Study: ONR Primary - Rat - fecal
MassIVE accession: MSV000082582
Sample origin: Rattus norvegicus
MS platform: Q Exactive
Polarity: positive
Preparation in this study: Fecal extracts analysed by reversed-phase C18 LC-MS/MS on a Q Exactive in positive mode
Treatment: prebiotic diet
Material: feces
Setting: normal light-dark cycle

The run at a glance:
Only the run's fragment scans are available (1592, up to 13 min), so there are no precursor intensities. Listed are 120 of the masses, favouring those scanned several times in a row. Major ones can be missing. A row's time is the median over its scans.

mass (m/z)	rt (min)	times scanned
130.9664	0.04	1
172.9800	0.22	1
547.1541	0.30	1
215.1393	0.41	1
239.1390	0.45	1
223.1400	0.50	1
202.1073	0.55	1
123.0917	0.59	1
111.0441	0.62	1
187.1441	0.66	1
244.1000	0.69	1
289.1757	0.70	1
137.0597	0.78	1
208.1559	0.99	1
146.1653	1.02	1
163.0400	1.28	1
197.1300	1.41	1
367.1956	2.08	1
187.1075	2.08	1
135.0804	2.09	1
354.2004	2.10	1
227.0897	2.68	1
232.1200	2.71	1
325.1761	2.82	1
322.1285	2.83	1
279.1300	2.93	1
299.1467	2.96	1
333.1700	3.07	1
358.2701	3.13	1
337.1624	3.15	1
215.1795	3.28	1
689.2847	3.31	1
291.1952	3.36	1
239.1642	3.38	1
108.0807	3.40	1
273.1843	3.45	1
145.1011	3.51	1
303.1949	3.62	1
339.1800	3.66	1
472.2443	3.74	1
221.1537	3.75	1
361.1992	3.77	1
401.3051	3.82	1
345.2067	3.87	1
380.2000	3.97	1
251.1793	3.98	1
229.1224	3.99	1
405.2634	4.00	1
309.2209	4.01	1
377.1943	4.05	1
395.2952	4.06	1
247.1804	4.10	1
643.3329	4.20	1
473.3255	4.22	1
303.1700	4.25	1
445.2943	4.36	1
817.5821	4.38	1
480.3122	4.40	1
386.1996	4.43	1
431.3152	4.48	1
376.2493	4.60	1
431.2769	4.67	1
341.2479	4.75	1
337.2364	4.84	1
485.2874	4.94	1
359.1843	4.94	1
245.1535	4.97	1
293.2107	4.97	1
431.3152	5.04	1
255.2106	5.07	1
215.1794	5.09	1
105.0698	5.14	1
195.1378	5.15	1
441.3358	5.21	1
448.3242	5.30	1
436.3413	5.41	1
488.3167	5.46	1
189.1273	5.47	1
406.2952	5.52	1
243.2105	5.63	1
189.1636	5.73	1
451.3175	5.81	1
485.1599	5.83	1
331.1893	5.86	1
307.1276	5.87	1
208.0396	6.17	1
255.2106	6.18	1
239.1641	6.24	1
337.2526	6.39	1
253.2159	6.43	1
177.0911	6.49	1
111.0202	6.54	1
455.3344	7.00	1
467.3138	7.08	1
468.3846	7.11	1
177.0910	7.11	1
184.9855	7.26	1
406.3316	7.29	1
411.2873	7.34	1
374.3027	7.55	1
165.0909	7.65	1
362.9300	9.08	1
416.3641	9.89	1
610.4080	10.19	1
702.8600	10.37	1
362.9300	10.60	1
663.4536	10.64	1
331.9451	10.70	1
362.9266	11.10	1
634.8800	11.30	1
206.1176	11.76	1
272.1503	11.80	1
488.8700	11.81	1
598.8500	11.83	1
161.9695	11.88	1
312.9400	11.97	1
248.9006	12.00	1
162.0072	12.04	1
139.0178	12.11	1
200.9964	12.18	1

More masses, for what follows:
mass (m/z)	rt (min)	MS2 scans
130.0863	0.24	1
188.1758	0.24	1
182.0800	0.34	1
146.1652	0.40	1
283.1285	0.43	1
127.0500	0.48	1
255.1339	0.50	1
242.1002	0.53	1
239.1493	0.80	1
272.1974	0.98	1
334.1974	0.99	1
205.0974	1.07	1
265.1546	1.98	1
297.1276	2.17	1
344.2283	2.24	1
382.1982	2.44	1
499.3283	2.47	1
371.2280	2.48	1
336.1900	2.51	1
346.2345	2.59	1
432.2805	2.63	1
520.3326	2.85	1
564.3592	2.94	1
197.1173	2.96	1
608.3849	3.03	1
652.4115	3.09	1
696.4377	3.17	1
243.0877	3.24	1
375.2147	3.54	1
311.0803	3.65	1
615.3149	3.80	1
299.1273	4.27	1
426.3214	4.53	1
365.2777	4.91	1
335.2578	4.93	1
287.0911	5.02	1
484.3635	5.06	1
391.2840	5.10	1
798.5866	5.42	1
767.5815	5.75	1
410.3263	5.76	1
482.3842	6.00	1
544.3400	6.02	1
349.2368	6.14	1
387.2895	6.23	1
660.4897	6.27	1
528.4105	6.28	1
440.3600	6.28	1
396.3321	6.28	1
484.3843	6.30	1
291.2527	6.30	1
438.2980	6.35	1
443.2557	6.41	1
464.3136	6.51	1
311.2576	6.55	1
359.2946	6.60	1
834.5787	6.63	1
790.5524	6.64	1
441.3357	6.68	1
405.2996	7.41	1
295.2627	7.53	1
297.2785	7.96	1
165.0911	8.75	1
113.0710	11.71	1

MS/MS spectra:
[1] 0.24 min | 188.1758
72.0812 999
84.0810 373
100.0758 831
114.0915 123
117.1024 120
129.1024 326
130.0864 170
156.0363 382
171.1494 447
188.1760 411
Level 2: N1-Acetylspermidine | C9H21N3O | [M+H]+ | C(C)(=O)NCCCNCCCCN. Class: Carboximidic acids and derivatives.
Fragment ions:
188.1760 precursor
171.1494 C9H19N2O+
129.1024 C6H13N2O+ (*CNCCCNC(C)=O)
117.1024 C5H13N2O+ (*NCCCNC(C)=O)
114.0915 C6H12NO+
100.0758 C5H10NO+ (*CCCNC(C)=O)
84.0810 C5H10N+
72.0812 C4H10N+ (*CCCCN)

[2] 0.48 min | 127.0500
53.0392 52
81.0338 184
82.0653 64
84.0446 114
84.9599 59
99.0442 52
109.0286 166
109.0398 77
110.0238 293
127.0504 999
Likely Thymine, Cc1cnc(O)nc1O (C5H6N2O2, [M+H]+). Estimated probability 0.85. Likely class: Diazines.
Fragment ions:
127.0504 precursor
110.0238 C5H4NO2+
109.0398 C5H5N2O+
84.0446 C4H6NO+
53.0392 C4H5+
Structure candidates for C5H6N2O2 [M+H]+, most likely first:
Thymine, Cc1cnc(O)nc1O (0.85)
other (0.15)

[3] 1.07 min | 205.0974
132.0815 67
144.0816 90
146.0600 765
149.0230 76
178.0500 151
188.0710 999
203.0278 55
Likely Tryptophan, NC(Cc1c[nH]c2ccccc12)C(=O)O (C11H12N2O2, [M+H]+). Estimated probability 0.82. Likely class: Indoles and derivatives.
Fragment ions:
188.0710 C11H10NO2+
146.0600 C9H8NO+
144.0816 C10H10N+
132.0815 C9H10N+ (*Cc1c[nH]c2ccccc12)
Structure candidates for C11H12N2O2 [M+H]+, most likely first:
Tryptophan, NC(Cc1c[nH]c2ccccc12)C(=O)O (0.82)
other (0.18)

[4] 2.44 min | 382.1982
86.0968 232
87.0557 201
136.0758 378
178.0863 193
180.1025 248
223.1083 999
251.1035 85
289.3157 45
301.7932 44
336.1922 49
[M+H]+ of C18H27N3O6; a weak lead is Ser-Tyr-Ile, CCC(C)C(NC(=O)C(Cc1ccc(O)cc1)NC(=O)C(N)CO)C(=O)O or something close to it. Estimated probability 0.51.
Fragment ions:
336.1922 C17H26N3O4+
251.1035 C12H15N2O4+
223.1083 C11H15N2O3+
180.1025 C10H14NO2+
178.0863 C10H12NO2+
136.0758 C8H10NO+
87.0557 C3H7N2O+
86.0968 C5H12N+
Structure candidates for C18H27N3O6 [M+H]+, most likely first:
Ser-Tyr-Leu, CC(C)CC(NC(=O)C(Cc1ccc(O)cc1)NC(=O)C(N)CO)C(=O)O (0.07)
Ser-Tyr-Ile, CCC(C)C(NC(=O)C(Cc1ccc(O)cc1)NC(=O)C(N)CO)C(=O)O (0.07)
Tyr-Ser-Leu, CC(C)CC(NC(=O)C(CO)NC(=O)C(N)Cc1ccc(O)cc1)C(=O)O (0.03)
other (0.83)

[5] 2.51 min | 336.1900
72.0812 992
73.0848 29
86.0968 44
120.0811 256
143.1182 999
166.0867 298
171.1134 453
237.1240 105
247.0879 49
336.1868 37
[M+H]+ of C17H25N3O4; a weak lead is Ala-Val-Phe, CC(N)C(=O)NC(C(=O)NC(Cc1ccccc1)C(=O)O)C(C)C or something close to it. Estimated probability 0.53. Likely class: Polypeptides.
Fragment ions:
237.1240 C12H17N2O3+
171.1134 C8H15N2O2+
166.0867 C9H12NO2+
143.1182 C7H15N2O+
120.0811 C8H10N+
86.0968 C5H12N+
72.0812 C4H10N+
Structure candidates for C17H25N3O4 [M+H]+, most likely first:
Ala-Val-Phe, CC(N)C(=O)NC(C(=O)NC(Cc1ccccc1)C(=O)O)C(C)C (0.25)
Val-Ala-Phe, CC(NC(=O)C(N)C(C)C)C(=O)NC(Cc1ccccc1)C(=O)O (0.07)
other (0.68)

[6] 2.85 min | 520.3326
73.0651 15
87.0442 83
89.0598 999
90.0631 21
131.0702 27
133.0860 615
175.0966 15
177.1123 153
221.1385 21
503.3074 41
[M+NH4]+, C22H46O12, OCCOCCOCCOCCOCCOCCOCCOCCOCCOCCOCCO, undecaethylene glycol [level 2]. (Organic oxygen compounds / Organooxygen compounds).
Fragment ions:
503.3074 C22H47O12+
221.1385 C10H21O5+ (*CCOCCOCCOCCOCCO)
177.1123 C8H17O4+ (*CCOCCOCCOCCO)
175.0966 C8H15O4+
133.0860 C6H13O3+ (*CCOCCOCCO)
131.0702 C6H11O3+
89.0598 C4H9O2+ (*CCOCCO)
87.0442 C4H7O2+
73.0651 C4H9O+

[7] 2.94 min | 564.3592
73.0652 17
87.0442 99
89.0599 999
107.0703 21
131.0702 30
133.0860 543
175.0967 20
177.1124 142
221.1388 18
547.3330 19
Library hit: dodecaethylene glycol; C24H50O13; [M+NH4]+; OCCOCCOCCOCCOCCOCCOCCOCCOCCOCCOCCOCCO. (Organooxygen compounds).
Fragment ions:
547.3330 C24H51O13+
221.1388 C10H21O5+ (*CCOCCOCCOCCOCCO)
177.1124 C8H17O4+ (*CCOCCOCCOCCO)
175.0967 C8H15O4+
133.0860 C6H13O3+ (*CCOCCOCCO)
131.0702 C6H11O3+
89.0599 C4H9O2+ (*CCOCCO)
87.0442 C4H7O2+
73.0652 C4H9O+

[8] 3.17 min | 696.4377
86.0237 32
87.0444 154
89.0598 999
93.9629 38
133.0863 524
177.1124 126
Likely HO-PEG15-OH, OCCOCCOCCOCCOCCOCCOCCOCCOCCOCCOCCOCCOCCOCCOCCO (C30H62O16, [M+NH4]+). Estimated probability 0.89. Likely class: Organooxygen compounds.
Fragment ions:
177.1124 C8H17O4+ (*CCOCCOCCOCCO)
133.0863 C6H13O3+ (*CCOCCOCCO)
89.0598 C4H9O2+ (*CCOCCO)
87.0444 C4H7O2+
Structure candidates for C30H62O16 [M+NH4]+, most likely first:
HO-PEG15-OH, OCCOCCOCCOCCOCCOCCOCCOCCOCCOCCOCCOCCOCCOCCOCCO (0.89)
other (0.11)

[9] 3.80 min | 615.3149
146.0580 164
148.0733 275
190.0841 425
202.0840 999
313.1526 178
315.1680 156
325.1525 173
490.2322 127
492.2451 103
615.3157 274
Tentatively Urobilinogen, CCC1=C(C)C(Cc2[nH]c(Cc3[nH]c(CC4NC(=O)C(C)=C4CC)c(C)c3CCC(=O)O)c(CCC(=O)O)c2C)NC1=O (C33H44N4O6, [M+Na]+). Estimated probability 0.62. Likely class: Tetrapyrroles and derivatives.
Fragment ions:
615.3157 precursor
202.0840 C10H13NNaO2+
190.0841 C9H13NNaO2+
148.0733 C7H11NNaO+
146.0580 C7H9NNaO+
Structure candidates for C33H44N4O6 [M+Na]+, most likely first:
Urobilinogen, CCC1=C(C)C(Cc2[nH]c(Cc3[nH]c(CC4NC(=O)C(C)=C4CC)c(C)c3CCC(=O)O)c(CCC(=O)O)c2C)NC1=O (0.62)
CCC1=C(C)C(Cc2[nH]c(Cc3[nH]c(CC4NC(=O)C(CC)=C4C)c(C)c3CCC(=O)O)c(CCC(=O)O)c2C)NC1=O (0.04)
other (0.34)

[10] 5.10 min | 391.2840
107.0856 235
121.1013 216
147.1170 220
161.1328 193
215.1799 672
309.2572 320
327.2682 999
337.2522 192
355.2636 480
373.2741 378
C24H38O4, seen as [M+H]+. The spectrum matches 12-Ketolithocholic acid, CC(CCC(=O)O)C1CCC2C3CCC4CC(O)CCC4(C)C3CC(=O)C12C (MSI level 2). Regioisomers cannot be ruled out by MS2. Class: Steroids and steroid derivatives.
Fragment ions:
373.2741 C24H37O3+
355.2636 C24H35O2+
337.2522 C24H33O+
327.2682 C23H35O+
309.2572 C23H33+
215.1799 C16H23+
161.1328 C12H17+
147.1170 C11H15+
121.1013 C9H13+
107.0856 C8H11+

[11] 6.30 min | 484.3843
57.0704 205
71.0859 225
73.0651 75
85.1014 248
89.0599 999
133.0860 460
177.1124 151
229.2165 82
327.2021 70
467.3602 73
[M+NH4]+ of C24H50O8; a weak lead is CCCCCCCCCCOCCOCCOCCOCCOCCOCCOCCO or something close to it. Estimated probability 0.68. Likely class: Organooxygen compounds.
Fragment ions:
467.3602 C24H51O8+
327.2021 C14H31O8+
229.2165 C14H29O2+
177.1124 C8H17O4+
133.0860 C6H13O3+
89.0599 C4H9O2+
85.1014 C6H13+
73.0651 C4H9O+
71.0859 C5H11+
57.0704 C4H9+

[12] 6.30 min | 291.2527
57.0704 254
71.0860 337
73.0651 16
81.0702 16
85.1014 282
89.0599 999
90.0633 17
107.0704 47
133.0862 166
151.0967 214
[M+H]+ of C16H34O4; a weak lead is 2-[2-(2-decoxyethoxy)ethoxy]ethanol, CCCCCCCCCCOCCOCCOCCO or something close to it. Estimated probability 0.54. Likely class: Organooxygen compounds.
Fragment ions:
151.0967 C6H15O4+
107.0704 C4H11O3+
85.1014 C6H13+
71.0860 C5H11+
57.0704 C4H9+

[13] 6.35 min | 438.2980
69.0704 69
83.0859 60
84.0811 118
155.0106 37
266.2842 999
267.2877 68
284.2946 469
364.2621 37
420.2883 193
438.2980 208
C21H44NO6P, seen as [M+H]+: LPE O-16:1. The chain is known only by its carbons and double bonds. (ether lysophosphatidylethanolamine).
Fragment ions:
438.2980 precursor
420.2883 C21H43NO5P+
364.2621 C18H39NO4P+
284.2946 C18H38NO+
266.2842 C18H36N+
155.0106 C3H8O5P+
84.0811 C5H10N+
83.0859 C6H11+

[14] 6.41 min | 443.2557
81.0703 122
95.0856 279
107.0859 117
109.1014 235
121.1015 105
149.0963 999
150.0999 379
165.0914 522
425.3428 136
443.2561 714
[M+K]+ of C25H40O4; a weak lead is methyl (3alpha)-3-hydroxy-12-oxocholan-24-oate, COC(=O)CCC(C)C1CCC2C3CCC4CC(O)CCC4(C)C3CC(=O)C12C or something close to it. Another ion of the same compound would help confirm this. Estimated probability 0.68.
Fragment ions:
443.2561 precursor
165.0914 C10H13O2+
149.0963 C10H13O+
121.1015 C9H13+
109.1014 C8H13+
107.0859 C8H11+
95.0856 C7H11+
81.0703 C6H9+

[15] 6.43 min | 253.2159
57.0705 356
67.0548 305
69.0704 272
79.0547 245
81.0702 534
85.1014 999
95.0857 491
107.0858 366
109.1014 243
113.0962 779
Tentatively 10-keto palmitic acid, CCCCCCC(=O)CCCCCCCCC(=O)O (C16H30O3, [M+H-H2O]+). Estimated probability 0.58. Likely class: Fatty Acyls.
Fragment ions:
113.0962 C7H13O+
109.1014 C8H13+
107.0858 C8H11+
95.0857 C7H11+
85.1014 C6H13+
81.0702 C6H9+
79.0547 C6H7+
69.0704 C5H9+
67.0548 C5H7+
57.0705 C4H9+
Structure candidates for C16H30O3 [M+H-H2O]+, most likely first:
10-keto palmitic acid, CCCCCCC(=O)CCCCCCCCC(=O)O (0.58)
other (0.42)

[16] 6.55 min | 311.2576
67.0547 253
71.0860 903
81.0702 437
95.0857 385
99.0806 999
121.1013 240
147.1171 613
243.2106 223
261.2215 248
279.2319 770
Tentatively the lipid FA 18:2;O methyl ester (C19H34O3, [M+H]+). Estimated probability 0.65.
Fragment ions:
279.2319 C18H31O2+
261.2215 C18H29O+
243.2106 C18H27+
147.1171 C11H15+
121.1013 C9H13+
99.0806 C6H11O+
95.0857 C7H11+
81.0702 C6H9+
71.0860 C5H11+
67.0547 C5H7+

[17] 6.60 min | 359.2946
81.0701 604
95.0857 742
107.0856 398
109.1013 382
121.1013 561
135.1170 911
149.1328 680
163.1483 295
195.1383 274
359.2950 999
Neutral formula C24H40O3 ([M+H-H2O]+); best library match Lithocholic acid, SMILES CC(CCC(=O)O)C1CCC2C3CCC4CC(O)CCC4(C)C3CCC12C. Class: Steroids and steroid derivatives.
Fragment ions:
359.2950 precursor
195.1383 C12H19O2+
163.1483 C12H19+
149.1328 C11H17+
135.1170 C10H15+
121.1013 C9H13+
109.1013 C8H13+
107.0856 C8H11+
95.0857 C7H11+
81.0701 C6H9+

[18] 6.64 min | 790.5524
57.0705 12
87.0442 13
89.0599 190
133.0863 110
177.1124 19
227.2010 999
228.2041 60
Likely CCCCCCCCCCCC(=O)OCCOCCOCCOCCOCCOCCOCCOCCOCCOCCOCCOCCOCCO or a close isomer (C38H76O15, [M+NH4]+). Estimated probability 0.73. Likely class: Fatty Acyls.
Fragment ions:
227.2010 C14H27O2+
133.0863 C6H13O3+
89.0599 C4H9O2+

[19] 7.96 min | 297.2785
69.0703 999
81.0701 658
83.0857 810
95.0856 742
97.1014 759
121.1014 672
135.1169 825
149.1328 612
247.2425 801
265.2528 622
Tentatively the lipid FA 18:1 methyl ester (C19H36O2, [M+H]+). Estimated probability 0.65.
Fragment ions:
265.2528 C18H33O+
247.2425 C18H31+
149.1328 C11H17+
135.1169 C10H15+
121.1014 C9H13+
97.1014 C7H13+
95.0856 C7H11+
83.0857 C6H11+
81.0701 C6H9+
69.0703 C5H9+

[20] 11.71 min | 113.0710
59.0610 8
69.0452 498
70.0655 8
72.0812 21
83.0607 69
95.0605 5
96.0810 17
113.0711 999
Tentatively OCCn1ccnc1 (C5H8N2O, [M+H]+). Estimated probability 0.58. Likely class: Azoles.
Fragment ions:
113.0711 precursor
83.0607 C4H7N2+
69.0452 C3H5N2+
Structure candidates for C5H8N2O [M+H]+, most likely first:
OCCn1ccnc1 (0.58)
other (0.42)

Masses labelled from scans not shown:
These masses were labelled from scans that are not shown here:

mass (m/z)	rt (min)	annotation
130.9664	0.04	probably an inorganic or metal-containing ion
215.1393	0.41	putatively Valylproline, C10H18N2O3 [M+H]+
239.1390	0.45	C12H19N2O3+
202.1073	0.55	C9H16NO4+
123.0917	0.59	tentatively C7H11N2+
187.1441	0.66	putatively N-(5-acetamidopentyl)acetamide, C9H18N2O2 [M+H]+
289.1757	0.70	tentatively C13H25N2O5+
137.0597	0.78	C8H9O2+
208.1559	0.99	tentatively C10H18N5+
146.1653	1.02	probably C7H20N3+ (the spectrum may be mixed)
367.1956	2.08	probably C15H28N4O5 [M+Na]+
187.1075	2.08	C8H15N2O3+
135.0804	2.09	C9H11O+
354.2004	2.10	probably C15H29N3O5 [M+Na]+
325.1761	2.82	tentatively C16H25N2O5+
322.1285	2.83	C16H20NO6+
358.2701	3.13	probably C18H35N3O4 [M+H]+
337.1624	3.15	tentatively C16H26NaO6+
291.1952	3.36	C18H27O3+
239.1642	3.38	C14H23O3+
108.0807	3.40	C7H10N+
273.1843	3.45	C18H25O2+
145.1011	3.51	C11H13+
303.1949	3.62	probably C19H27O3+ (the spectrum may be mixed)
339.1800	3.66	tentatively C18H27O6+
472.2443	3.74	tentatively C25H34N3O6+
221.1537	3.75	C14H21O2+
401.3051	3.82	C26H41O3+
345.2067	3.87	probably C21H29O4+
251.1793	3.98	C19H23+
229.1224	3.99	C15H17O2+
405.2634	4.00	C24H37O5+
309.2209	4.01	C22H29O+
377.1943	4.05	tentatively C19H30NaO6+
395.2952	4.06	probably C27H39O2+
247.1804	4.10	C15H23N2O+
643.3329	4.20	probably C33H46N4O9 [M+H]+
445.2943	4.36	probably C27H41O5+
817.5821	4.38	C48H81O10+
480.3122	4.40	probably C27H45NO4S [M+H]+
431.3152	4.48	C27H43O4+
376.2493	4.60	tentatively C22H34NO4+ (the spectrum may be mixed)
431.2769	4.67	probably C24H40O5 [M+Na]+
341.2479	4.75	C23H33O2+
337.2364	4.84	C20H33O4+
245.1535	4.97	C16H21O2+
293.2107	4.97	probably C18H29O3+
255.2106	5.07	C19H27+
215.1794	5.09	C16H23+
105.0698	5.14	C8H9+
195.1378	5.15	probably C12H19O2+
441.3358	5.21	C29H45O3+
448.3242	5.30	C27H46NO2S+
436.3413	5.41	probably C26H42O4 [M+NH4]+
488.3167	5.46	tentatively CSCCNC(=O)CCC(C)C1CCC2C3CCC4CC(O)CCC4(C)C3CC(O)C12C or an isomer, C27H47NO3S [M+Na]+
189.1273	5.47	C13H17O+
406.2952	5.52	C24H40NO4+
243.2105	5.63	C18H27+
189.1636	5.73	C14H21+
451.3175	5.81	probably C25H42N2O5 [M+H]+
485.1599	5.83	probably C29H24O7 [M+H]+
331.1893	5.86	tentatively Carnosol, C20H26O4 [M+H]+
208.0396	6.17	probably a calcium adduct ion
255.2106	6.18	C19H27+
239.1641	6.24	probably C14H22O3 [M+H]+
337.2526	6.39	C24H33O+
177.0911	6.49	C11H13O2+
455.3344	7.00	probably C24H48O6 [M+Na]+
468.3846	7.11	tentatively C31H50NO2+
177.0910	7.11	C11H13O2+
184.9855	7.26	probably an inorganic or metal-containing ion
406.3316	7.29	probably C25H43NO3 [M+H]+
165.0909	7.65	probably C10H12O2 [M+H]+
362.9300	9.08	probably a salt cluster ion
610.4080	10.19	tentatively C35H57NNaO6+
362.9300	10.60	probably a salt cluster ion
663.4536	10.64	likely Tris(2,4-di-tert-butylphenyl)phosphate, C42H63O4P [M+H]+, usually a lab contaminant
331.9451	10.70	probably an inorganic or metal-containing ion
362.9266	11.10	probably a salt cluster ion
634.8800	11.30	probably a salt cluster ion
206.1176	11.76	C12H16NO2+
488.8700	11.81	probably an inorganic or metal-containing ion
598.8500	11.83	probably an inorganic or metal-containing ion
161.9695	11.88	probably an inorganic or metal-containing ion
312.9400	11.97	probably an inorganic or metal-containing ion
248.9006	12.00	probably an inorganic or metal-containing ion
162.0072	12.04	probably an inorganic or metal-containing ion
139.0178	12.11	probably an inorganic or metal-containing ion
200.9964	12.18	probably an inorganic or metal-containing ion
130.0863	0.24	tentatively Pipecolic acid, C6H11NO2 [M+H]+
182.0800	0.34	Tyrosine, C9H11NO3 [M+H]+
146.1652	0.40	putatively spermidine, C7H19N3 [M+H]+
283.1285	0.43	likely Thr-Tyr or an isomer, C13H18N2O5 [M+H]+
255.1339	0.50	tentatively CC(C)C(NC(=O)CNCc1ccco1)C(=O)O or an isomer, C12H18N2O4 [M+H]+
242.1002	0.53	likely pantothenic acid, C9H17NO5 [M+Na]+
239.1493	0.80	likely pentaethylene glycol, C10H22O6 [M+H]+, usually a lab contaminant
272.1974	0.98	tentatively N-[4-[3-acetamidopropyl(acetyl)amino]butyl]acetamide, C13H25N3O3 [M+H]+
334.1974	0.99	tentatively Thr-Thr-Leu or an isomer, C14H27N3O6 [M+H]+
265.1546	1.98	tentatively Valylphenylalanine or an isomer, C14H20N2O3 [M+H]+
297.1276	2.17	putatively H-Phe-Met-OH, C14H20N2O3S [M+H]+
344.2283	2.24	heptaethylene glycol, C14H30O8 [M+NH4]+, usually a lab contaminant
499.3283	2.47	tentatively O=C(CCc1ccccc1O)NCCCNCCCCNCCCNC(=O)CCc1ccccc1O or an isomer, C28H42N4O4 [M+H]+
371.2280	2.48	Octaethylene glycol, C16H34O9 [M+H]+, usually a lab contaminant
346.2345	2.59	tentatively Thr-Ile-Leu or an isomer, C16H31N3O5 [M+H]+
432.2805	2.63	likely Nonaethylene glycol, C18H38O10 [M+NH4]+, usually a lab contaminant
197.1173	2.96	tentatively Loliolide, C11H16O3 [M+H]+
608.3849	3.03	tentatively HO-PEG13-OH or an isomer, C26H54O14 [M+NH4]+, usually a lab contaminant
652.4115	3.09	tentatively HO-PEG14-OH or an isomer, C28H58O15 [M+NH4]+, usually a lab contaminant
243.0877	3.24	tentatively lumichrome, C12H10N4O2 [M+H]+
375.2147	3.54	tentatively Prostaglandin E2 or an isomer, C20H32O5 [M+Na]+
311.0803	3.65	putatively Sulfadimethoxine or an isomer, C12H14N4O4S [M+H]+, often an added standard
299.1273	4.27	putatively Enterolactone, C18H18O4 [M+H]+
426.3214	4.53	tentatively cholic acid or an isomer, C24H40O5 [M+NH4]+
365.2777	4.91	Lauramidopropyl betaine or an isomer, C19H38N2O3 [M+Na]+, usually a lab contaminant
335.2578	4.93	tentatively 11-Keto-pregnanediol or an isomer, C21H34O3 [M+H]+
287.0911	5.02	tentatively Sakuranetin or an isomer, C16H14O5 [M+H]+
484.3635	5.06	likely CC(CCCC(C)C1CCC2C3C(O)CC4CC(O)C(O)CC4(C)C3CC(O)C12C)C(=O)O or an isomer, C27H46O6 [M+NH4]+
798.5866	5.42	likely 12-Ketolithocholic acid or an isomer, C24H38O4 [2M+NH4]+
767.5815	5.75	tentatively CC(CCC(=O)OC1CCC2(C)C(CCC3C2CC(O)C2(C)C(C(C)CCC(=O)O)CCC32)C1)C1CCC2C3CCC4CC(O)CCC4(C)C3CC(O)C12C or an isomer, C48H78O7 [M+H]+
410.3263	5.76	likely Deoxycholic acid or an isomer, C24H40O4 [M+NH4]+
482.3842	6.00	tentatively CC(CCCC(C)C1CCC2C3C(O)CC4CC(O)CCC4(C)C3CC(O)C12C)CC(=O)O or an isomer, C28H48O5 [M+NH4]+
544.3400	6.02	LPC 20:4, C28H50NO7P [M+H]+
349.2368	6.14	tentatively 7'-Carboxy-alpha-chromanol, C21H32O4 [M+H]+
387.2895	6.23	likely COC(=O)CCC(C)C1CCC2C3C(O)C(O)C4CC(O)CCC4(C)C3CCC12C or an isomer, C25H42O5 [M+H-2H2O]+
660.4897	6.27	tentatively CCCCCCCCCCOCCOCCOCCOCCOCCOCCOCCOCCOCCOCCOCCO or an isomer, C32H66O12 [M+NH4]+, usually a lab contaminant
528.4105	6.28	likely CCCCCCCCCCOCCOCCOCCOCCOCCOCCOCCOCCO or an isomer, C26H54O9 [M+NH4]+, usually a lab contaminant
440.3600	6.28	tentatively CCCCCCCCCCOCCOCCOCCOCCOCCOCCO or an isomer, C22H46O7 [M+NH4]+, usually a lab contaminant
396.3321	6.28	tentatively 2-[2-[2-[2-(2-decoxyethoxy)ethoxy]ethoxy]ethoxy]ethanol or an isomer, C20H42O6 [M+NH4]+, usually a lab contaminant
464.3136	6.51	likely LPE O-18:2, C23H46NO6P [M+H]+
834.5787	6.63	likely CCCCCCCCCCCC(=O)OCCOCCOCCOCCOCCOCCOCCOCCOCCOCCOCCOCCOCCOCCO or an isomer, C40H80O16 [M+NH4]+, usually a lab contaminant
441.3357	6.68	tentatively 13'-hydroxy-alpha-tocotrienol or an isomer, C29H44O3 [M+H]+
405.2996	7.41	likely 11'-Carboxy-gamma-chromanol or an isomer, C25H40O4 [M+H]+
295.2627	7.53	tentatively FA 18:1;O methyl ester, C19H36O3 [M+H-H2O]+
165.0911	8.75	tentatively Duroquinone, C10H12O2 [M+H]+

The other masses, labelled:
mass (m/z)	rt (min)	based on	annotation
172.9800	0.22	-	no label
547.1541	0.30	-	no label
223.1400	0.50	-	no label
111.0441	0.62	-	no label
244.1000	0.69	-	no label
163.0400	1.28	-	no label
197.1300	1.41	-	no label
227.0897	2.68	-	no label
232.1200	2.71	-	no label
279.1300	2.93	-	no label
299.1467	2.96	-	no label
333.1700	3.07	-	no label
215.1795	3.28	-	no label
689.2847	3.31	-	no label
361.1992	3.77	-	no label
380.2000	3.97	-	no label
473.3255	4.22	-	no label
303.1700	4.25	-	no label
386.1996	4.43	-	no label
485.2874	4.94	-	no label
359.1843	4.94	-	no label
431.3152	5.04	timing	probably [M+H-2H2O]+ of the molecule that gives 484.3635 (C27H46O6)
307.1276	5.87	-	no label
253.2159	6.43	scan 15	tentatively 10-keto palmitic acid, C16H30O3 [M+H-H2O]+
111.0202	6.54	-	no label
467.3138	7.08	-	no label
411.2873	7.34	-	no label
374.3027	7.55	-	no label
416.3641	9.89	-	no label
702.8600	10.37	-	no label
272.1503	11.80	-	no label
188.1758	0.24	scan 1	putatively N1-Acetylspermidine, C9H21N3O [M+H]+
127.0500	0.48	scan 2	likely Thymine, C5H6N2O2 [M+H]+
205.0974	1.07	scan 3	likely Tryptophan, C11H12N2O2 [M+H]+
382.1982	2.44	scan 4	tentatively Ser-Tyr-Ile or an isomer, C18H27N3O6 [M+H]+
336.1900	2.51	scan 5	tentatively Ala-Val-Phe or an isomer, C17H25N3O4 [M+H]+
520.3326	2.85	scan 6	putatively undecaethylene glycol, C22H46O12 [M+NH4]+, usually a lab contaminant
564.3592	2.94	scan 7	putatively dodecaethylene glycol, C24H50O13 [M+NH4]+, usually a lab contaminant
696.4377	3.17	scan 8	likely HO-PEG15-OH, C30H62O16 [M+NH4]+, usually a lab contaminant
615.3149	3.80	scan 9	tentatively Urobilinogen, C33H44N4O6 [M+Na]+
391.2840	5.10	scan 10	putatively 12-Ketolithocholic acid, C24H38O4 [M+H]+
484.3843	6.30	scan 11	tentatively CCCCCCCCCCOCCOCCOCCOCCOCCOCCOCCO or an isomer, C24H50O8 [M+NH4]+, usually a lab contaminant
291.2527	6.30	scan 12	tentatively 2-[2-(2-decoxyethoxy)ethoxy]ethanol or an isomer, C16H34O4 [M+H]+, usually a lab contaminant
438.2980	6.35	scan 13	putatively LPE O-16:1, C21H44NO6P [M+H]+
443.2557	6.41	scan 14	tentatively methyl (3alpha)-3-hydroxy-12-oxocholan-24-oate or an isomer, C25H40O4 [M+K]+
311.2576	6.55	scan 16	tentatively FA 18:2;O methyl ester, C19H34O3 [M+H]+
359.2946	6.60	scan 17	putatively Lithocholic acid, C24H40O3 [M+H-H2O]+
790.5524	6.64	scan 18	likely CCCCCCCCCCCC(=O)OCCOCCOCCOCCOCCOCCOCCOCCOCCOCCOCCOCCOCCO or an isomer, C38H76O15 [M+NH4]+, usually a lab contaminant
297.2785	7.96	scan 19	tentatively FA 18:1 methyl ester, C19H36O2 [M+H]+
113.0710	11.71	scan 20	tentatively OCCn1ccnc1, C5H8N2O [M+H]+

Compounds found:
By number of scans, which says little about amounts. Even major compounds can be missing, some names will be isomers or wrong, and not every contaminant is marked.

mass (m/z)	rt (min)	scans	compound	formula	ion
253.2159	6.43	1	tentatively 10-keto palmitic acid	C16H30O3	[M+H-H2O]+
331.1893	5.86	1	tentatively Carnosol	C20H26O4	[M+H]+
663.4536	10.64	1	likely Tris(2,4-di-tert-butylphenyl)phosphate, usually a lab contaminant	C42H63O4P	[M+H]+
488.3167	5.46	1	tentatively CSCCNC(=O)CCC(C)C1CCC2C3CCC4CC(O)CCC4(C)C3CC(O)C12C or an isomer	C27H47NO3S	[M+Na]+
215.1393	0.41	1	putatively Valylproline	C10H18N2O3	[M+H]+
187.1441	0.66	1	putatively N-(5-acetamidopentyl)acetamide	C9H18N2O2	[M+H]+
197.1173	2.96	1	tentatively Loliolide	C11H16O3	[M+H]+
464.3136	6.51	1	likely LPE O-18:2	C23H46NO6P	[M+H]+
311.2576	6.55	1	tentatively FA 18:2;O methyl ester	C19H34O3	[M+H]+
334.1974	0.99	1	tentatively Thr-Thr-Leu or an isomer	C14H27N3O6	[M+H]+
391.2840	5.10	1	putatively 12-Ketolithocholic acid	C24H38O4	[M+H]+
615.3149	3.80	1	tentatively Urobilinogen	C33H44N4O6	[M+Na]+
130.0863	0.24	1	tentatively Pipecolic acid	C6H11NO2	[M+H]+
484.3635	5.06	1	likely CC(CCCC(C)C1CCC2C3C(O)CC4CC(O)C(O)CC4(C)C3CC(O)C12C)C(=O)O or an isomer	C27H46O6	[M+NH4]+
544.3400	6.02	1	LPC 20:4	C28H50NO7P	[M+H]+
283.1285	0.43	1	likely Thr-Tyr or an isomer	C13H18N2O5	[M+H]+
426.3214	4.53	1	tentatively cholic acid or an isomer	C24H40O5	[M+NH4]+
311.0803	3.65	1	putatively Sulfadimethoxine or an isomer, often an added standard	C12H14N4O4S	[M+H]+
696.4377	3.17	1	likely HO-PEG15-OH, usually a lab contaminant	C30H62O16	[M+NH4]+
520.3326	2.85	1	putatively undecaethylene glycol, usually a lab contaminant	C22H46O12	[M+NH4]+
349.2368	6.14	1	tentatively 7'-Carboxy-alpha-chromanol	C21H32O4	[M+H]+
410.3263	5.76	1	likely Deoxycholic acid or an isomer	C24H40O4	[M+NH4]+
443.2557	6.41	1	tentatively methyl (3alpha)-3-hydroxy-12-oxocholan-24-oate or an isomer	C25H40O4	[M+K]+
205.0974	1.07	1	likely Tryptophan	C11H12N2O2	[M+H]+
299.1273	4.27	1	putatively Enterolactone	C18H18O4	[M+H]+
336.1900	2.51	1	tentatively Ala-Val-Phe or an isomer	C17H25N3O4	[M+H]+
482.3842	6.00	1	tentatively CC(CCCC(C)C1CCC2C3C(O)CC4CC(O)CCC4(C)C3CC(O)C12C)CC(=O)O or an isomer	C28H48O5	[M+NH4]+
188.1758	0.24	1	putatively N1-Acetylspermidine	C9H21N3O	[M+H]+
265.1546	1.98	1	tentatively Valylphenylalanine or an isomer	C14H20N2O3	[M+H]+
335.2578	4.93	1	tentatively 11-Keto-pregnanediol or an isomer	C21H34O3	[M+H]+
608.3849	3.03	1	tentatively HO-PEG13-OH or an isomer, usually a lab contaminant	C26H54O14	[M+NH4]+
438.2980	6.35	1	putatively LPE O-16:1	C21H44NO6P	[M+H]+
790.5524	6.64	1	likely CCCCCCCCCCCC(=O)OCCOCCOCCOCCOCCOCCOCCOCCOCCOCCOCCOCCOCCO or an isomer, usually a lab contaminant	C38H76O15	[M+NH4]+
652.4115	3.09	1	tentatively HO-PEG14-OH or an isomer, usually a lab contaminant	C28H58O15	[M+NH4]+
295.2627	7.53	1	tentatively FA 18:1;O methyl ester	C19H36O3	[M+H-H2O]+
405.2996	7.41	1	likely 11'-Carboxy-gamma-chromanol or an isomer	C25H40O4	[M+H]+
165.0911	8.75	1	tentatively Duroquinone	C10H12O2	[M+H]+
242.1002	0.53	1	likely pantothenic acid	C9H17NO5	[M+Na]+
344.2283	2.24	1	heptaethylene glycol, usually a lab contaminant	C14H30O8	[M+NH4]+
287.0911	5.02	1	tentatively Sakuranetin or an isomer	C16H14O5	[M+H]+
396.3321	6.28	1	tentatively 2-[2-[2-[2-(2-decoxyethoxy)ethoxy]ethoxy]ethoxy]ethanol or an isomer, usually a lab contaminant	C20H42O6	[M+NH4]+
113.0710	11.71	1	tentatively OCCn1ccnc1	C5H8N2O	[M+H]+
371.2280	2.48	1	Octaethylene glycol, usually a lab contaminant	C16H34O9	[M+H]+
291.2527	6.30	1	tentatively 2-[2-(2-decoxyethoxy)ethoxy]ethanol or an isomer, usually a lab contaminant	C16H34O4	[M+H]+
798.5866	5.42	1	likely 12-Ketolithocholic acid or an isomer	C24H38O4	[2M+NH4]+
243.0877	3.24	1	tentatively lumichrome	C12H10N4O2	[M+H]+
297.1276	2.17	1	putatively H-Phe-Met-OH	C14H20N2O3S	[M+H]+
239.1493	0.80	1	likely pentaethylene glycol, usually a lab contaminant	C10H22O6	[M+H]+
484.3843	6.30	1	tentatively CCCCCCCCCCOCCOCCOCCOCCOCCOCCOCCO or an isomer, usually a lab contaminant	C24H50O8	[M+NH4]+
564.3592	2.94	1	putatively dodecaethylene glycol, usually a lab contaminant	C24H50O13	[M+NH4]+
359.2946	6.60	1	putatively Lithocholic acid	C24H40O3	[M+H-H2O]+
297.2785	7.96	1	tentatively FA 18:1 methyl ester	C19H36O2	[M+H]+
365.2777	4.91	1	Lauramidopropyl betaine or an isomer, usually a lab contaminant	C19H38N2O3	[M+Na]+
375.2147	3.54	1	tentatively Prostaglandin E2 or an isomer	C20H32O5	[M+Na]+
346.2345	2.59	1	tentatively Thr-Ile-Leu or an isomer	C16H31N3O5	[M+H]+
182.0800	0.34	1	Tyrosine	C9H11NO3	[M+H]+
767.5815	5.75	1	tentatively CC(CCC(=O)OC1CCC2(C)C(CCC3C2CC(O)C2(C)C(C(C)CCC(=O)O)CCC32)C1)C1CCC2C3CCC4CC(O)CCC4(C)C3CC(O)C12C or an isomer	C48H78O7	[M+H]+
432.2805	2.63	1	likely Nonaethylene glycol, usually a lab contaminant	C18H38O10	[M+NH4]+
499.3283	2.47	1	tentatively O=C(CCc1ccccc1O)NCCCNCCCCNCCCNC(=O)CCc1ccccc1O or an isomer	C28H42N4O4	[M+H]+
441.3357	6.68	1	tentatively 13'-hydroxy-alpha-tocotrienol or an isomer	C29H44O3	[M+H]+
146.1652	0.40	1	putatively spermidine	C7H19N3	[M+H]+
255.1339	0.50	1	tentatively CC(C)C(NC(=O)CNCc1ccco1)C(=O)O or an isomer	C12H18N2O4	[M+H]+
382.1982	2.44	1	tentatively Ser-Tyr-Ile or an isomer	C18H27N3O6	[M+H]+
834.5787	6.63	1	likely CCCCCCCCCCCC(=O)OCCOCCOCCOCCOCCOCCOCCOCCOCCOCCOCCOCCOCCOCCO or an isomer, usually a lab contaminant	C40H80O16	[M+NH4]+
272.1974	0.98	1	tentatively N-[4-[3-acetamidopropyl(acetyl)amino]butyl]acetamide	C13H25N3O3	[M+H]+
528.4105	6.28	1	likely CCCCCCCCCCOCCOCCOCCOCCOCCOCCOCCOCCO or an isomer, usually a lab contaminant	C26H54O9	[M+NH4]+
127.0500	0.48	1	likely Thymine	C5H6N2O2	[M+H]+
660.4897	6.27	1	tentatively CCCCCCCCCCOCCOCCOCCOCCOCCOCCOCCOCCOCCOCCOCCO or an isomer, usually a lab contaminant	C32H66O12	[M+NH4]+
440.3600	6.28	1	tentatively CCCCCCCCCCOCCOCCOCCOCCOCCOCCO or an isomer, usually a lab contaminant	C22H46O7	[M+NH4]+
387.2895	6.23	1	likely COC(=O)CCC(C)C1CCC2C3C(O)C(O)C4CC(O)CCC4(C)C3CCC12C or an isomer	C25H42O5	[M+H-2H2O]+